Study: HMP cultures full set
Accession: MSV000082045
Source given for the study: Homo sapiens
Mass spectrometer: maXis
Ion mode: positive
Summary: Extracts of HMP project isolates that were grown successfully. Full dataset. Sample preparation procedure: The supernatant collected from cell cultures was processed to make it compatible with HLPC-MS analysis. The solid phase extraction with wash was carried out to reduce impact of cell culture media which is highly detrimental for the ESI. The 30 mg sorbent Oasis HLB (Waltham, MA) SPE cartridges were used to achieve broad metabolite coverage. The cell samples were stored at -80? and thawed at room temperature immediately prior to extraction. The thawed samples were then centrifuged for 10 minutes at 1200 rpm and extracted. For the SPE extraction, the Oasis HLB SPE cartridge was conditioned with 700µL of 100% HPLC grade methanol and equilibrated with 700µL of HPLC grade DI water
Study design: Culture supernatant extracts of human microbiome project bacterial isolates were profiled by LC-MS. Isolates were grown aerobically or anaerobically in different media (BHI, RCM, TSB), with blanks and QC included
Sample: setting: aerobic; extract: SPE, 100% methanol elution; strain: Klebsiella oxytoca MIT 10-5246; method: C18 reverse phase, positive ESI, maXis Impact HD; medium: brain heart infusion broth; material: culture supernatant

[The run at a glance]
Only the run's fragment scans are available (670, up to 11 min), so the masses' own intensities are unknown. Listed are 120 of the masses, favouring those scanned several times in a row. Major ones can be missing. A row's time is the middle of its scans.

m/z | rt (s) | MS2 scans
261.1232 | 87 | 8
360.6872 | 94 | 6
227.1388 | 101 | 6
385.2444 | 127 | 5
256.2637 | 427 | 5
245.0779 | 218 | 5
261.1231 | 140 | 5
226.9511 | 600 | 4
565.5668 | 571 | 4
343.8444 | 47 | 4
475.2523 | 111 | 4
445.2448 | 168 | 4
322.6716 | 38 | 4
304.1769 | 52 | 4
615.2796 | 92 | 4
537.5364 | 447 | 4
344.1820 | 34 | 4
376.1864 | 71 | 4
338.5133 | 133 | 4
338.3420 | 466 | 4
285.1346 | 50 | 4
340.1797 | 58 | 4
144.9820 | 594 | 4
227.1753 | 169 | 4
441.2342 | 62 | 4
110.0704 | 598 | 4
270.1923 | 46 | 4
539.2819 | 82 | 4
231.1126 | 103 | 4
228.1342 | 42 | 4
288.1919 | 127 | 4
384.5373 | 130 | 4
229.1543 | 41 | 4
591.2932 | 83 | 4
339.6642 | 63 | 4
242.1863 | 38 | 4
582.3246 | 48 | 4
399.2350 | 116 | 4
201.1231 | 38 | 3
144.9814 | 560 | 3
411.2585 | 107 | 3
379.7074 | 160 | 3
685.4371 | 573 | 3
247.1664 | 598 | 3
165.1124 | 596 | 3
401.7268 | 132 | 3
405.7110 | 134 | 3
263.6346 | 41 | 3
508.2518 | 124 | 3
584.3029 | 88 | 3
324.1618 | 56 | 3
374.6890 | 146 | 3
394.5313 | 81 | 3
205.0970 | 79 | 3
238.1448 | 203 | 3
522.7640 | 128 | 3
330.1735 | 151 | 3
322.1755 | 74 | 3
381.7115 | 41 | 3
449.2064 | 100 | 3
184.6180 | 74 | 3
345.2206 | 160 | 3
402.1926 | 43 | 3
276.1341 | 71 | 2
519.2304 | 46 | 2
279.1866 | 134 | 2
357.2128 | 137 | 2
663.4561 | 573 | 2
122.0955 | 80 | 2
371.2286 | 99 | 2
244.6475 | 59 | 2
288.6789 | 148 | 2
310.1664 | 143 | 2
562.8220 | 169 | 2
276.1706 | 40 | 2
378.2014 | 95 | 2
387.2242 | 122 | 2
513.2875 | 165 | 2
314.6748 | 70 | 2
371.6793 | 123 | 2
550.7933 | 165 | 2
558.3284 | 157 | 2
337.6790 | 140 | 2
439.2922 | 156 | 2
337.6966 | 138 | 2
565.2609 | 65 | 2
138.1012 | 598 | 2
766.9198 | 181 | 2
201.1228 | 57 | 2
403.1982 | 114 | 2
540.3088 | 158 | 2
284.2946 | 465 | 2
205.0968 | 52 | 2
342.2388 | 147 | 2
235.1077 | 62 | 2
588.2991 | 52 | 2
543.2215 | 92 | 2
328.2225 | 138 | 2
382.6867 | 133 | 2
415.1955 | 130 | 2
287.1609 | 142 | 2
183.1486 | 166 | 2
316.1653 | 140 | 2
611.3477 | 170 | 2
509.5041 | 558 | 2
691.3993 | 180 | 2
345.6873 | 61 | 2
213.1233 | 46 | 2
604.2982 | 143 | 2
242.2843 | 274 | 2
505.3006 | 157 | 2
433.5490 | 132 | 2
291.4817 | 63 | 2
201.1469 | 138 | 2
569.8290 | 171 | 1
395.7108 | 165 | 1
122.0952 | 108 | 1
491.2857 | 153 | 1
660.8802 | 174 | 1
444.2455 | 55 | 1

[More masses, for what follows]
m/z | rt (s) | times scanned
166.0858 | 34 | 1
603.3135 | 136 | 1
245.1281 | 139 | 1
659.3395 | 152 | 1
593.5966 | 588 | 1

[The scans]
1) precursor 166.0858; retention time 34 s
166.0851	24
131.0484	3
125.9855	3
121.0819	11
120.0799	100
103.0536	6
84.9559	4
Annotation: [M+H]+ of C9H11NO2; probably Phenylalanine, NC(Cc1ccccc1)C(=O)O or a near isomer. Confidence 0.73. Class: Carboxylic acids and derivatives.
Peaks:
103.0536 C8H7+
166.0851 C9H12NO2+ (precursor)
Chance of each structure for C9H11NO2 [M+H]+:
Phenylalanine, NC(Cc1ccccc1)C(=O)O: 0.46
something else: 0.54

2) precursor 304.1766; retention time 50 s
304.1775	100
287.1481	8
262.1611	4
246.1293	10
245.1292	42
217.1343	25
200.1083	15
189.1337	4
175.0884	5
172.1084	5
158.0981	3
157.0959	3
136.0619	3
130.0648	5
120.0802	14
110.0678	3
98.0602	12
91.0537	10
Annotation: [M+H]+ of C15H21N5O2; probably N=C(N)NCCCC1NC(=O)C(Cc2ccccc2)NC1=O or a near isomer. Confidence 0.76. Class: Carboxylic acids and derivatives.
Peaks:
91.0537 C7H7+
98.0602 C5H8NO+
130.0648 C9H8N+
136.0619 C5H6N5+
157.0959 C7H13N2O2+
172.1084 C7H14N3O2+
189.1337 C7H17N4O2+
217.1343 C13H17N2O+
245.1292 C14H17N2O2+
287.1481 C15H19N4O2+
304.1775 C15H22N5O2+ (precursor)

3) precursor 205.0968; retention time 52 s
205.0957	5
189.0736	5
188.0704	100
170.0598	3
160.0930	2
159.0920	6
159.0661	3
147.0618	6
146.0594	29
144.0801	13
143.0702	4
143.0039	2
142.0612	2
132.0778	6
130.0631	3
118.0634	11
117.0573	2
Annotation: Putatively Tryptophan (C11H12N2O2, [M+H]+): NC(Cc1c[nH]c2ccccc12)C(=O)O Could also be O=C(O)CNCc1c[nH]c2ccccc12. Belongs to Organoheterocyclic compounds > Indoles and derivatives.
Peaks:
144.0801 C10H10N+
146.0594 C9H8NO+
159.0920 C10H11N2+
170.0598 C11H8NO+
188.0704 C11H10NO2+
205.0957 C11H13N2O2+ (precursor)

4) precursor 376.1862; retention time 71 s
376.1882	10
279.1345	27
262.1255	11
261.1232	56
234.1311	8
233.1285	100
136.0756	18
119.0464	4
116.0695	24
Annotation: [M+H]+ of C19H25N3O5; probably Pro-Tyr-Pro, O=C(NC(Cc1ccc(O)cc1)C(=O)N1CCCC1C(=O)O)C1CCCN1 or a near isomer. Confidence 0.73.
Peaks:
116.0695 C5H10NO2+
136.0756 C8H10NO+
233.1285 C13H17N2O2+
261.1232 C14H17N2O3+
279.1345 C14H19N2O4+
376.1882 C19H26N3O5+ (precursor)

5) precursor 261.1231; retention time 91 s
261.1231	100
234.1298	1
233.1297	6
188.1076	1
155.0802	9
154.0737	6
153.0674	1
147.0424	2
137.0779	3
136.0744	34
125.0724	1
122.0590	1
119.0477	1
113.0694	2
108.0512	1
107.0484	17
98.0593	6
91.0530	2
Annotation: C14H16N2O3, [M+H]+: cyclo(tyrosyl-prolyl) or an isomer (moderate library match). O=C1C(Cc2ccc(O)cc2)N=C(O)C2CCCN12. Compound class: Organic acids and derivatives / Carboxylic acids and derivatives.
Peaks:
91.0530 C7H7+
98.0593 C5H8NO+
107.0484 C7H7O+
113.0694 C5H9N2O+
119.0477 C8H7O+
136.0744 C8H10NO+
147.0424 C9H7O2+
154.0737 C7H10N2O2+•
155.0802 C7H11N2O2+
188.1076 C12H14NO+
261.1231 C14H17N2O3+ (precursor)

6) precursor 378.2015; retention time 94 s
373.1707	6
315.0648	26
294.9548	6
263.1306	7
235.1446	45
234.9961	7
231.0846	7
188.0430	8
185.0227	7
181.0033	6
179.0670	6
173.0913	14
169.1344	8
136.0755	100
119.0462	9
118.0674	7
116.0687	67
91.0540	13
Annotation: [M+H]+ of C19H27N3O5; a weak lead is Tyr-Val-Pro, CC(C)C(NC(=O)C(N)Cc1ccc(O)cc1)C(=O)N1CCCC1C(=O)O or something close to it. Confidence 0.64.
Peaks:
91.0540 C7H7+
136.0755 C8H10NO+
173.0913 C7H13N2O3+
179.0670 C5H11N2O5+
235.1446 C13H19N2O2+

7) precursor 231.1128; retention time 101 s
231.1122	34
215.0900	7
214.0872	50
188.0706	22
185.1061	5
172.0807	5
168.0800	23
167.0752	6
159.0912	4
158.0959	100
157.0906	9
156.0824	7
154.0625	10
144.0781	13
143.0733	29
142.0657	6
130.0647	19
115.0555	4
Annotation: C13H14N2O2, [M+H]+: Tetrahydroharman-3-carboxylic acid or an isomer (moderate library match). CC1NC(C(=O)O)Cc2c1[nH]c1ccccc21. (Alkaloids and derivatives / Harmala alkaloids).
Peaks:
130.0647 C9H8N+
142.0657 C10H8N+
143.0733 C10H9N+•
158.0959 C11H12N+
159.0912 C10H11N2+
168.0800 C12H10N+
185.1061 C12H13N2+
188.0706 C11H10NO2+
214.0872 C13H12NO2+
231.1122 C13H15N2O2+ (precursor)

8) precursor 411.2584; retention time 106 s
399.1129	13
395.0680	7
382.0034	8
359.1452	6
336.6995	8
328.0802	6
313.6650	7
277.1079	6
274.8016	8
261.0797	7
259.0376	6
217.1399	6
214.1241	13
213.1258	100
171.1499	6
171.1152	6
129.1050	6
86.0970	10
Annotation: [M+H]+ of C20H34N4O5; a weak lead is CC(C)C(N)C(=O)NC(C(=O)N1CCCC1C(=O)N1CCCC1C(=O)O)C(C)C or something close to it. A better scan would help confirm this. Confidence 0.62.
Peaks:
86.0970 C5H12N+
171.1152 C13H15+
171.1499 C9H19N2O+
213.1258 C15H17O+

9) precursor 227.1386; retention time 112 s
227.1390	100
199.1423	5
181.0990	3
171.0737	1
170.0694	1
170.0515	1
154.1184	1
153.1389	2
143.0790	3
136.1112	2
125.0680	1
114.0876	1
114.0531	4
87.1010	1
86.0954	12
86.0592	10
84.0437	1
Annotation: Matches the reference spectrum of cyclo(L-Leu-L-4-Hyp). Formula C11H18N2O3, ion [M+H]+, structure O=C1C(CC(C)C)NC(=O)C2CC(O)CN12. Regioisomers cannot be ruled out by MS2.
Peaks:
86.0592 C4H8NO+
86.0954 C5H12N+
136.1112 C9H14N+
153.1389 C9H17N2+
199.1423 C10H19N2O2+
227.1390 C11H19N2O3+ (precursor)

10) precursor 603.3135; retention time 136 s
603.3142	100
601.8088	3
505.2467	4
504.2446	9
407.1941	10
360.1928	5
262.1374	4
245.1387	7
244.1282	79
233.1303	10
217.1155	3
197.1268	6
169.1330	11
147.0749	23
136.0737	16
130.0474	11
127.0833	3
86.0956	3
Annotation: [M+H]+ of C29H42N6O8; probably CC(C)C(N)C(=O)N1CCCC1C(=O)NC(Cc1ccc(O)cc1)C(=O)N1CCCC1C(=O)NC(CCC(N)=O)C(=O)O or a near isomer. Confidence 0.74. Class: Polypeptides.
Peaks:
86.0956 C5H12N+
169.1330 C9H17N2O+
197.1268 C10H17N2O2+
233.1303 C18H17+
244.1282 C10H18N3O4+
504.2446 C24H34N5O7+
603.3142 C29H43N6O8+ (precursor)

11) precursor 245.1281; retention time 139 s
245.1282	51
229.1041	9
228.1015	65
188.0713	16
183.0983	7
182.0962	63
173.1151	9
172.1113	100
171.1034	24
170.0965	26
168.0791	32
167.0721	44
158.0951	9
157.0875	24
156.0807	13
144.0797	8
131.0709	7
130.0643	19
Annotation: [M+H]+ of C14H16N2O2; a weak lead is CC1(C)NC(C(=O)O)Cc2c1[nH]c1ccccc21 or something close to it. Confidence 0.50.
Peaks:
130.0643 C9H8N+
144.0797 C10H10N+
156.0807 C11H10N+
157.0875 C11H11N+•
158.0951 C11H12N+
167.0721 C12H9N+•
168.0791 C12H10N+
170.0965 C12H12N+
171.1034 C12H13N+•
172.1113 C12H14N+
182.0962 C13H12N+
188.0713 C11H10NO2+
228.1015 C14H14NO2+
245.1282 C14H17N2O2+ (precursor)
Chance of each structure for C14H16N2O2 [M+H]+:
CC1(C)NC(C(=O)O)Cc2c1[nH]c1ccccc21: 0.36
CCC1NC(C(=O)O)Cc2c1[nH]c1ccccc21: 0.18
something else: 0.46

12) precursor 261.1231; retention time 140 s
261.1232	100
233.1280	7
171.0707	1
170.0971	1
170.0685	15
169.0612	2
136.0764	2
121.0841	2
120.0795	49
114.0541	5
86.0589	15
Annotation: Formula C14H16N2O3, ion [M+H]+. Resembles cyclo(Phe-4-Hyp) (O=C1NC(Cc2ccccc2)C(=O)N2CC(O)CC12) but not peak for peak; possibly an isomer.
Peaks:
114.0541 C5H8NO2+
170.0685 C7H10N2O3+•
233.1280 C13H17N2O2+
261.1232 C14H17N2O3+ (precursor)

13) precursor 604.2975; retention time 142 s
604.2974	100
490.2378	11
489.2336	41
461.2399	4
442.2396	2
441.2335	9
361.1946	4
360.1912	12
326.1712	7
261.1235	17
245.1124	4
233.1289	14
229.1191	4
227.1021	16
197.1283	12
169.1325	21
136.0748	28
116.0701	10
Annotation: [M+H]+ of C29H41N5O9; probably beta-casochemotide-1, CC(C)C(NC(=O)C1CCCN1C(=O)C(N)Cc1ccc(O)cc1)C(=O)NC(CCC(=O)O)C(=O)N1CCCC1C(=O)O or a near isomer. Confidence 0.77.
Peaks:
116.0701 C5H10NO2+
136.0748 C8H10NO+
169.1325 C9H17N2O+
197.1283 C10H17N2O2+
227.1021 C10H15N2O4+
229.1191 C10H17N2O4+
233.1289 C13H17N2O2+
245.1124 C10H17N2O5+
261.1235 C14H17N2O3+
326.1712 C15H24N3O5+
360.1912 C19H26N3O4+
441.2335 C20H33N4O7+
489.2336 C24H33N4O7+
604.2974 C29H42N5O9+ (precursor)

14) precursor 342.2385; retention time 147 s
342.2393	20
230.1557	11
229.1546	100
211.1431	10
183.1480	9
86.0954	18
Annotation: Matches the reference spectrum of diprotin A. Formula C17H31N3O4, ion [M+H]+, structure CCC(C)C(N)C(=O)N1CCCC1C(=O)NC(C(=O)O)C(C)CC. Stereochemistry is not determined.
Peaks:
86.0954 C5H12N+
183.1480 C10H19N2O+
211.1431 C11H19N2O2+
229.1546 C11H21N2O3+
342.2393 C17H32N3O4+ (precursor)

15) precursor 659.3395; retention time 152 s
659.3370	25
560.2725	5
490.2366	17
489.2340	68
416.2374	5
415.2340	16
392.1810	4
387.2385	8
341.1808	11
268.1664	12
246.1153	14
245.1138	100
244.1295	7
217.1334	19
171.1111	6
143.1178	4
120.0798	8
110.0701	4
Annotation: [M+H]+ of C32H46N6O9; probably CC(NC(=O)C(N)C(C)C)C(=O)N1CCCC1C(=O)NC(Cc1ccccc1)C(=O)N1CCCC1C(=O)NC(CCC(=O)O)C(=O)O or a near isomer. Confidence 0.78.
Peaks:
217.1334 C13H17N2O+
244.1295 C10H18N3O4+
659.3370 C32H47N6O9+ (precursor)

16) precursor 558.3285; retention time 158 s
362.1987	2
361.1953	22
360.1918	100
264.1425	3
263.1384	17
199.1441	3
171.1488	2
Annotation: [M+H]+ of C29H43N5O6; probably CC(C)C(N)C(=O)NC(C(=O)N1CCCC1C(=O)N1CCCC1C(=O)NC(Cc1ccccc1)C(=O)O)C(C)C or a near isomer. Confidence 0.78. Class: Polypeptides.
Peaks:
263.1384 C14H19N2O3+
360.1918 C19H26N3O4+

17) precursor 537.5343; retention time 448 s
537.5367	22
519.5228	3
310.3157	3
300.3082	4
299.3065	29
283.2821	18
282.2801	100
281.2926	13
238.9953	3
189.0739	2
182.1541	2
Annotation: [M+H]+ of C34H68N2O2; a weak lead is N-[2-(hexadecanoylamino)ethyl]hexadecanamide, CCCCCCCCCCCCCCCC(=O)NCCNC(=O)CCCCCCCCCCCCCCC or something close to it. Confidence 0.67. Class: Fatty Acyls.
Peaks:
281.2926 C18H37N2+
282.2801 C18H36NO+
299.3065 C18H39N2O+
537.5367 C34H69N2O2+ (precursor)

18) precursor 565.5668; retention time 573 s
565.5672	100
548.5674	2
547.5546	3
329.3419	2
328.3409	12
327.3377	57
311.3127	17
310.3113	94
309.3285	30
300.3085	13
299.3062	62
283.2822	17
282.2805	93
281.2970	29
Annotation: [M+H]+ of C36H72N2O2; probably N-[2-(hexadecanoylamino)ethyl]octadecanamide, CCCCCCCCCCCCCCCCCC(=O)NCCNC(=O)CCCCCCCCCCCCCCC or a near isomer. Confidence 0.74. Class: Fatty Acyls. A better scan would help confirm this.
Peaks:
282.2805 C18H36NO+
299.3062 C18H39N2O+
310.3113 C20H40NO+
327.3377 C20H43N2O+
565.5672 C36H73N2O2+ (precursor)

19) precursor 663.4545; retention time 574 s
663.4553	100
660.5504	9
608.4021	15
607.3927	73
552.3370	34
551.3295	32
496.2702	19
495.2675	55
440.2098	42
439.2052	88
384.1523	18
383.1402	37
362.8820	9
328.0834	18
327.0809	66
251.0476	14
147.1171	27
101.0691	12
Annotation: Level 3: C42H63O4P | [M+H]+ | Tris(2,4-di-tert-butylphenyl)phosphate or isomer | CC(C)(C)c1ccc(OP(=O)(Oc2ccc(C(C)(C)C)cc2C(C)(C)C)Oc2ccc(C(C)(C)C)cc2C(C)(C)C)c(C(C)(C)C)c1.
Peaks:
383.1402 C22H24O4P+
439.2052 C26H32O4P+
495.2675 C30H40O4P+
551.3295 C34H48O4P+
552.3370 C34H49O4P+•
607.3927 C38H56O4P+
663.4553 C42H64O4P+ (precursor)

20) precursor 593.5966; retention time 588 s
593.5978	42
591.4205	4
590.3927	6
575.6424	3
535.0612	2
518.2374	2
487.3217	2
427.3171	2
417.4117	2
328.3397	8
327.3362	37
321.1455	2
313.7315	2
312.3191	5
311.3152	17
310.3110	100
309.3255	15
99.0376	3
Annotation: [M+H]+ of C38H76N2O2; a weak lead is CCCCCCCCCCCCCCCCCC(=O)NCCNC(=O)CCCCCCCCCCCCCCCCC or something close to it. Confidence 0.61. Class: Fatty Acyls. A better scan would help confirm this.
Peaks:
309.3255 C20H41N2+
310.3110 C20H40NO+
327.3362 C20H43N2O+
593.5978 C38H77N2O2+ (precursor)

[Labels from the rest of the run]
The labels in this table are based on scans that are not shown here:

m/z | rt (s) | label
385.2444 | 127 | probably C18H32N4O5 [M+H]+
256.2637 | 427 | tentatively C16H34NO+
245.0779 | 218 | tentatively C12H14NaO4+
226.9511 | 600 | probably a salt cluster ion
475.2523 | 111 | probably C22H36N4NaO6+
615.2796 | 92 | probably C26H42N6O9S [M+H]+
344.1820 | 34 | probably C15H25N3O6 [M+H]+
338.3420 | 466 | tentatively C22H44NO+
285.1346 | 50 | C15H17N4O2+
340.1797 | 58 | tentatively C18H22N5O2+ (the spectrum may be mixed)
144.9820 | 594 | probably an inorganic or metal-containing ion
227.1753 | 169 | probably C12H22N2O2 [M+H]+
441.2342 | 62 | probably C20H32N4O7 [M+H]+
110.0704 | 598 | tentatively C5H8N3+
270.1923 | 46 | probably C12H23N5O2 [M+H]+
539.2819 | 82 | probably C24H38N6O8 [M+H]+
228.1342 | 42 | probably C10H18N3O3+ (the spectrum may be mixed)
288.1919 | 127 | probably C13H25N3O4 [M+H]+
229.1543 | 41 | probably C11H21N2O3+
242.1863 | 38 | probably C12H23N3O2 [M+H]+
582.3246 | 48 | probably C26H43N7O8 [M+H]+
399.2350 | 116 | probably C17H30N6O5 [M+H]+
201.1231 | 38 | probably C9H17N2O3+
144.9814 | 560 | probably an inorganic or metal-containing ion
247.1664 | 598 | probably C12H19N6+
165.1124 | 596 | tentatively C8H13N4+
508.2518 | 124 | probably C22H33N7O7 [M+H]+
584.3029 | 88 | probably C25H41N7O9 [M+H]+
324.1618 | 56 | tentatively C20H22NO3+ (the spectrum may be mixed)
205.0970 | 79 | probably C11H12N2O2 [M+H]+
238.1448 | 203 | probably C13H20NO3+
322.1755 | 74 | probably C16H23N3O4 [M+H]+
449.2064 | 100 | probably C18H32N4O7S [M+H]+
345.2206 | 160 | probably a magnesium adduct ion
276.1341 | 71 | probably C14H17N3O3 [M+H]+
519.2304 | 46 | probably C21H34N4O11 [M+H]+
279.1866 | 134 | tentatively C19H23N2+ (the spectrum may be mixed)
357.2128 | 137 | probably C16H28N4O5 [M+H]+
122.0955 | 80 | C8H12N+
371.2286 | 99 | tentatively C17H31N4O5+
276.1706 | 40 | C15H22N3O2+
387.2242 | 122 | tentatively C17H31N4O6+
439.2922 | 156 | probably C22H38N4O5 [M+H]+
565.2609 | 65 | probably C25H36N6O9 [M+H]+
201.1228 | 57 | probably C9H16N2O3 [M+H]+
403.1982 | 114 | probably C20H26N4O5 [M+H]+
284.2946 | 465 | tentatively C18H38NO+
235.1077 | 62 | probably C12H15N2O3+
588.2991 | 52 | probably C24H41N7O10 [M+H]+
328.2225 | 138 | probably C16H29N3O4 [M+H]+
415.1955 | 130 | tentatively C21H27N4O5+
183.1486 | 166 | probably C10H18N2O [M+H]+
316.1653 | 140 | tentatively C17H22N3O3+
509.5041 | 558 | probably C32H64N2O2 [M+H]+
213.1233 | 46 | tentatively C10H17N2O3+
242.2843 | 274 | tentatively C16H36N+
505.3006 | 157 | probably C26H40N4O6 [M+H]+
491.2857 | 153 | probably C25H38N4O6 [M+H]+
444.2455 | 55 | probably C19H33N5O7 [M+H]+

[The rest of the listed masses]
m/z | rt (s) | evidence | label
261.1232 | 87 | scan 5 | tentatively cyclo(tyrosyl-prolyl) or an isomer, C14H16N2O3 [M+H]+
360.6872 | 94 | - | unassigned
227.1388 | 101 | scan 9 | putatively cyclo(L-Leu-L-4-Hyp) or an isomer, C11H18N2O3 [M+H]+
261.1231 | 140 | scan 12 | tentatively cyclo(Phe-4-Hyp) or an isomer, C14H16N2O3 [M+H]+
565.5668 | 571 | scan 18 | likely N-[2-(hexadecanoylamino)ethyl]octadecanamide or an isomer, C36H72N2O2 [M+H]+, usually a lab contaminant
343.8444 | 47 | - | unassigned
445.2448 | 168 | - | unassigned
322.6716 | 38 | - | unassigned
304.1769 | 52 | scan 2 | likely N=C(N)NCCCC1NC(=O)C(Cc2ccccc2)NC1=O or an isomer, C15H21N5O2 [M+H]+
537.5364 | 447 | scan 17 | tentatively N-[2-(hexadecanoylamino)ethyl]hexadecanamide or an isomer, C34H68N2O2 [M+H]+, usually a lab contaminant
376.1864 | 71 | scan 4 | likely Pro-Tyr-Pro or an isomer, C19H25N3O5 [M+H]+
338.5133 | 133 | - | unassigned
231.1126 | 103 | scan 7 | tentatively Tetrahydroharman-3-carboxylic acid or an isomer, C13H14N2O2 [M+H]+
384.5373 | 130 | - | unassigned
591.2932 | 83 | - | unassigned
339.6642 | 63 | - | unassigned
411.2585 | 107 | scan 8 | tentatively CC(C)C(N)C(=O)NC(C(=O)N1CCCC1C(=O)N1CCCC1C(=O)O)C(C)C or an isomer, C20H34N4O5 [M+H]+
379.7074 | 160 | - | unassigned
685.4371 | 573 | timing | probably [M+Na]+ of the molecule that gives 663.4561 (tentatively Tris(2,4-di-tert-butylphenyl)phosphate or an isomer), usually a lab contaminant
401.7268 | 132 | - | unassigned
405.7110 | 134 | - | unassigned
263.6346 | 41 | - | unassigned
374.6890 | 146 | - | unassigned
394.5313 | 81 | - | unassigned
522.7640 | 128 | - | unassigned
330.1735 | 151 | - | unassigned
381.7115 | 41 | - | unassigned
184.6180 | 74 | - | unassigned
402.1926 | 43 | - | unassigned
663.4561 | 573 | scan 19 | tentatively Tris(2,4-di-tert-butylphenyl)phosphate or an isomer, C42H63O4P [M+H]+, usually a lab contaminant
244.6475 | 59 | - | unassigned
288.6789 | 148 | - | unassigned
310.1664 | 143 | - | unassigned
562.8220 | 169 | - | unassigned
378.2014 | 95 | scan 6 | tentatively Tyr-Val-Pro or an isomer, C19H27N3O5 [M+H]+
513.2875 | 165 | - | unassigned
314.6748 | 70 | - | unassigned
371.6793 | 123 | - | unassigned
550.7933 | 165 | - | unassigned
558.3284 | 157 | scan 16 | likely CC(C)C(N)C(=O)NC(C(=O)N1CCCC1C(=O)N1CCCC1C(=O)NC(Cc1ccccc1)C(=O)O)C(C)C or an isomer, C29H43N5O6 [M+H]+
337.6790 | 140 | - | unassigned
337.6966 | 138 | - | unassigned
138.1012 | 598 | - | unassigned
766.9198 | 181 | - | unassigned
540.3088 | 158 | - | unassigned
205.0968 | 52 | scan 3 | putatively Tryptophan or an isomer, C11H12N2O2 [M+H]+
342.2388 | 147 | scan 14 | putatively diprotin A or an isomer, C17H31N3O4 [M+H]+
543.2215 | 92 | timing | probably [2M+Na]+ of the molecule that gives 261.1232 (tentatively cyclo(tyrosyl-prolyl) or an isomer)
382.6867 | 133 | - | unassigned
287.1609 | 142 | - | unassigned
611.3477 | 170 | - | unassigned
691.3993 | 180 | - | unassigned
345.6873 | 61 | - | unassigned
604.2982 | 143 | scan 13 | likely beta-casochemotide-1 or an isomer, C29H41N5O9 [M+H]+
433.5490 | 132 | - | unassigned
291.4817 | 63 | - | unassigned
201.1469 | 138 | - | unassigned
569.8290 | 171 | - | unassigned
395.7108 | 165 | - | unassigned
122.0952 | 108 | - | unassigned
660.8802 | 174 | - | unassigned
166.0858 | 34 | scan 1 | likely Phenylalanine or an isomer, C9H11NO2 [M+H]+
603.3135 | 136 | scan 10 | likely CC(C)C(N)C(=O)N1CCCC1C(=O)NC(Cc1ccc(O)cc1)C(=O)N1CCCC1C(=O)NC(CCC(N)=O)C(=O)O or an isomer, C29H42N6O8 [M+H]+
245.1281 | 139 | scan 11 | tentatively CC1(C)NC(C(=O)O)Cc2c1[nH]c1ccccc21 or an isomer, C14H16N2O2 [M+H]+
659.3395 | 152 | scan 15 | likely CC(NC(=O)C(N)C(C)C)C(=O)N1CCCC1C(=O)NC(Cc1ccccc1)C(=O)N1CCCC1C(=O)NC(CCC(=O)O)C(=O)O or an isomer, C32H46N6O9 [M+H]+
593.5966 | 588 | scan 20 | tentatively CCCCCCCCCCCCCCCCCC(=O)NCCNC(=O)CCCCCCCCCCCCCCCCC or an isomer, C38H76N2O2 [M+H]+, usually a lab contaminant

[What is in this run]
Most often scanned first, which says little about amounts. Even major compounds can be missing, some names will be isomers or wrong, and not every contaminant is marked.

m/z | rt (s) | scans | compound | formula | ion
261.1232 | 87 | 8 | tentatively cyclo(tyrosyl-prolyl) or an isomer | C14H16N2O3 | [M+H]+
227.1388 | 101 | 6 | putatively cyclo(L-Leu-L-4-Hyp) or an isomer | C11H18N2O3 | [M+H]+
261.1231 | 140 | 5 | tentatively cyclo(Phe-4-Hyp) or an isomer | C14H16N2O3 | [M+H]+
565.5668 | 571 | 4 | likely N-[2-(hexadecanoylamino)ethyl]octadecanamide or an isomer, usually a lab contaminant | C36H72N2O2 | [M+H]+
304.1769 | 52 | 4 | likely N=C(N)NCCCC1NC(=O)C(Cc2ccccc2)NC1=O or an isomer | C15H21N5O2 | [M+H]+
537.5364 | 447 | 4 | tentatively N-[2-(hexadecanoylamino)ethyl]hexadecanamide or an isomer, usually a lab contaminant | C34H68N2O2 | [M+H]+
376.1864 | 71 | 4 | likely Pro-Tyr-Pro or an isomer | C19H25N3O5 | [M+H]+
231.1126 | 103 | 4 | tentatively Tetrahydroharman-3-carboxylic acid or an isomer | C13H14N2O2 | [M+H]+
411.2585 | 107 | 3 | tentatively CC(C)C(N)C(=O)NC(C(=O)N1CCCC1C(=O)N1CCCC1C(=O)O)C(C)C or an isomer | C20H34N4O5 | [M+H]+
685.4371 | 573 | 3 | tentatively Tris(2,4-di-tert-butylphenyl)phosphate or an isomer, usually a lab contaminant | C42H63O4P | probably [M+Na]+
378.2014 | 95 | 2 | tentatively Tyr-Val-Pro or an isomer | C19H27N3O5 | [M+H]+
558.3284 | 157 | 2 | likely CC(C)C(N)C(=O)NC(C(=O)N1CCCC1C(=O)N1CCCC1C(=O)NC(Cc1ccccc1)C(=O)O)C(C)C or an isomer | C29H43N5O6 | [M+H]+
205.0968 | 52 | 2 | putatively Tryptophan or an isomer | C11H12N2O2 | [M+H]+
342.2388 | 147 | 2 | putatively diprotin A or an isomer | C17H31N3O4 | [M+H]+
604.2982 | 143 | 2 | likely beta-casochemotide-1 or an isomer | C29H41N5O9 | [M+H]+
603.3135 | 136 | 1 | likely CC(C)C(N)C(=O)N1CCCC1C(=O)NC(Cc1ccc(O)cc1)C(=O)N1CCCC1C(=O)NC(CCC(N)=O)C(=O)O or an isomer | C29H42N6O8 | [M+H]+
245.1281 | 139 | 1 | tentatively CC1(C)NC(C(=O)O)Cc2c1[nH]c1ccccc21 or an isomer | C14H16N2O2 | [M+H]+
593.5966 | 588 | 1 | tentatively CCCCCCCCCCCCCCCCCC(=O)NCCNC(=O)CCCCCCCCCCCCCCCCC or an isomer, usually a lab contaminant | C38H76N2O2 | [M+H]+
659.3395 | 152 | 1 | likely CC(NC(=O)C(N)C(C)C)C(=O)N1CCCC1C(=O)NC(Cc1ccccc1)C(=O)N1CCCC1C(=O)NC(CCC(=O)O)C(=O)O or an isomer | C32H46N6O9 | [M+H]+
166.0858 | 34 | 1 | likely Phenylalanine or an isomer | C9H11NO2 | [M+H]+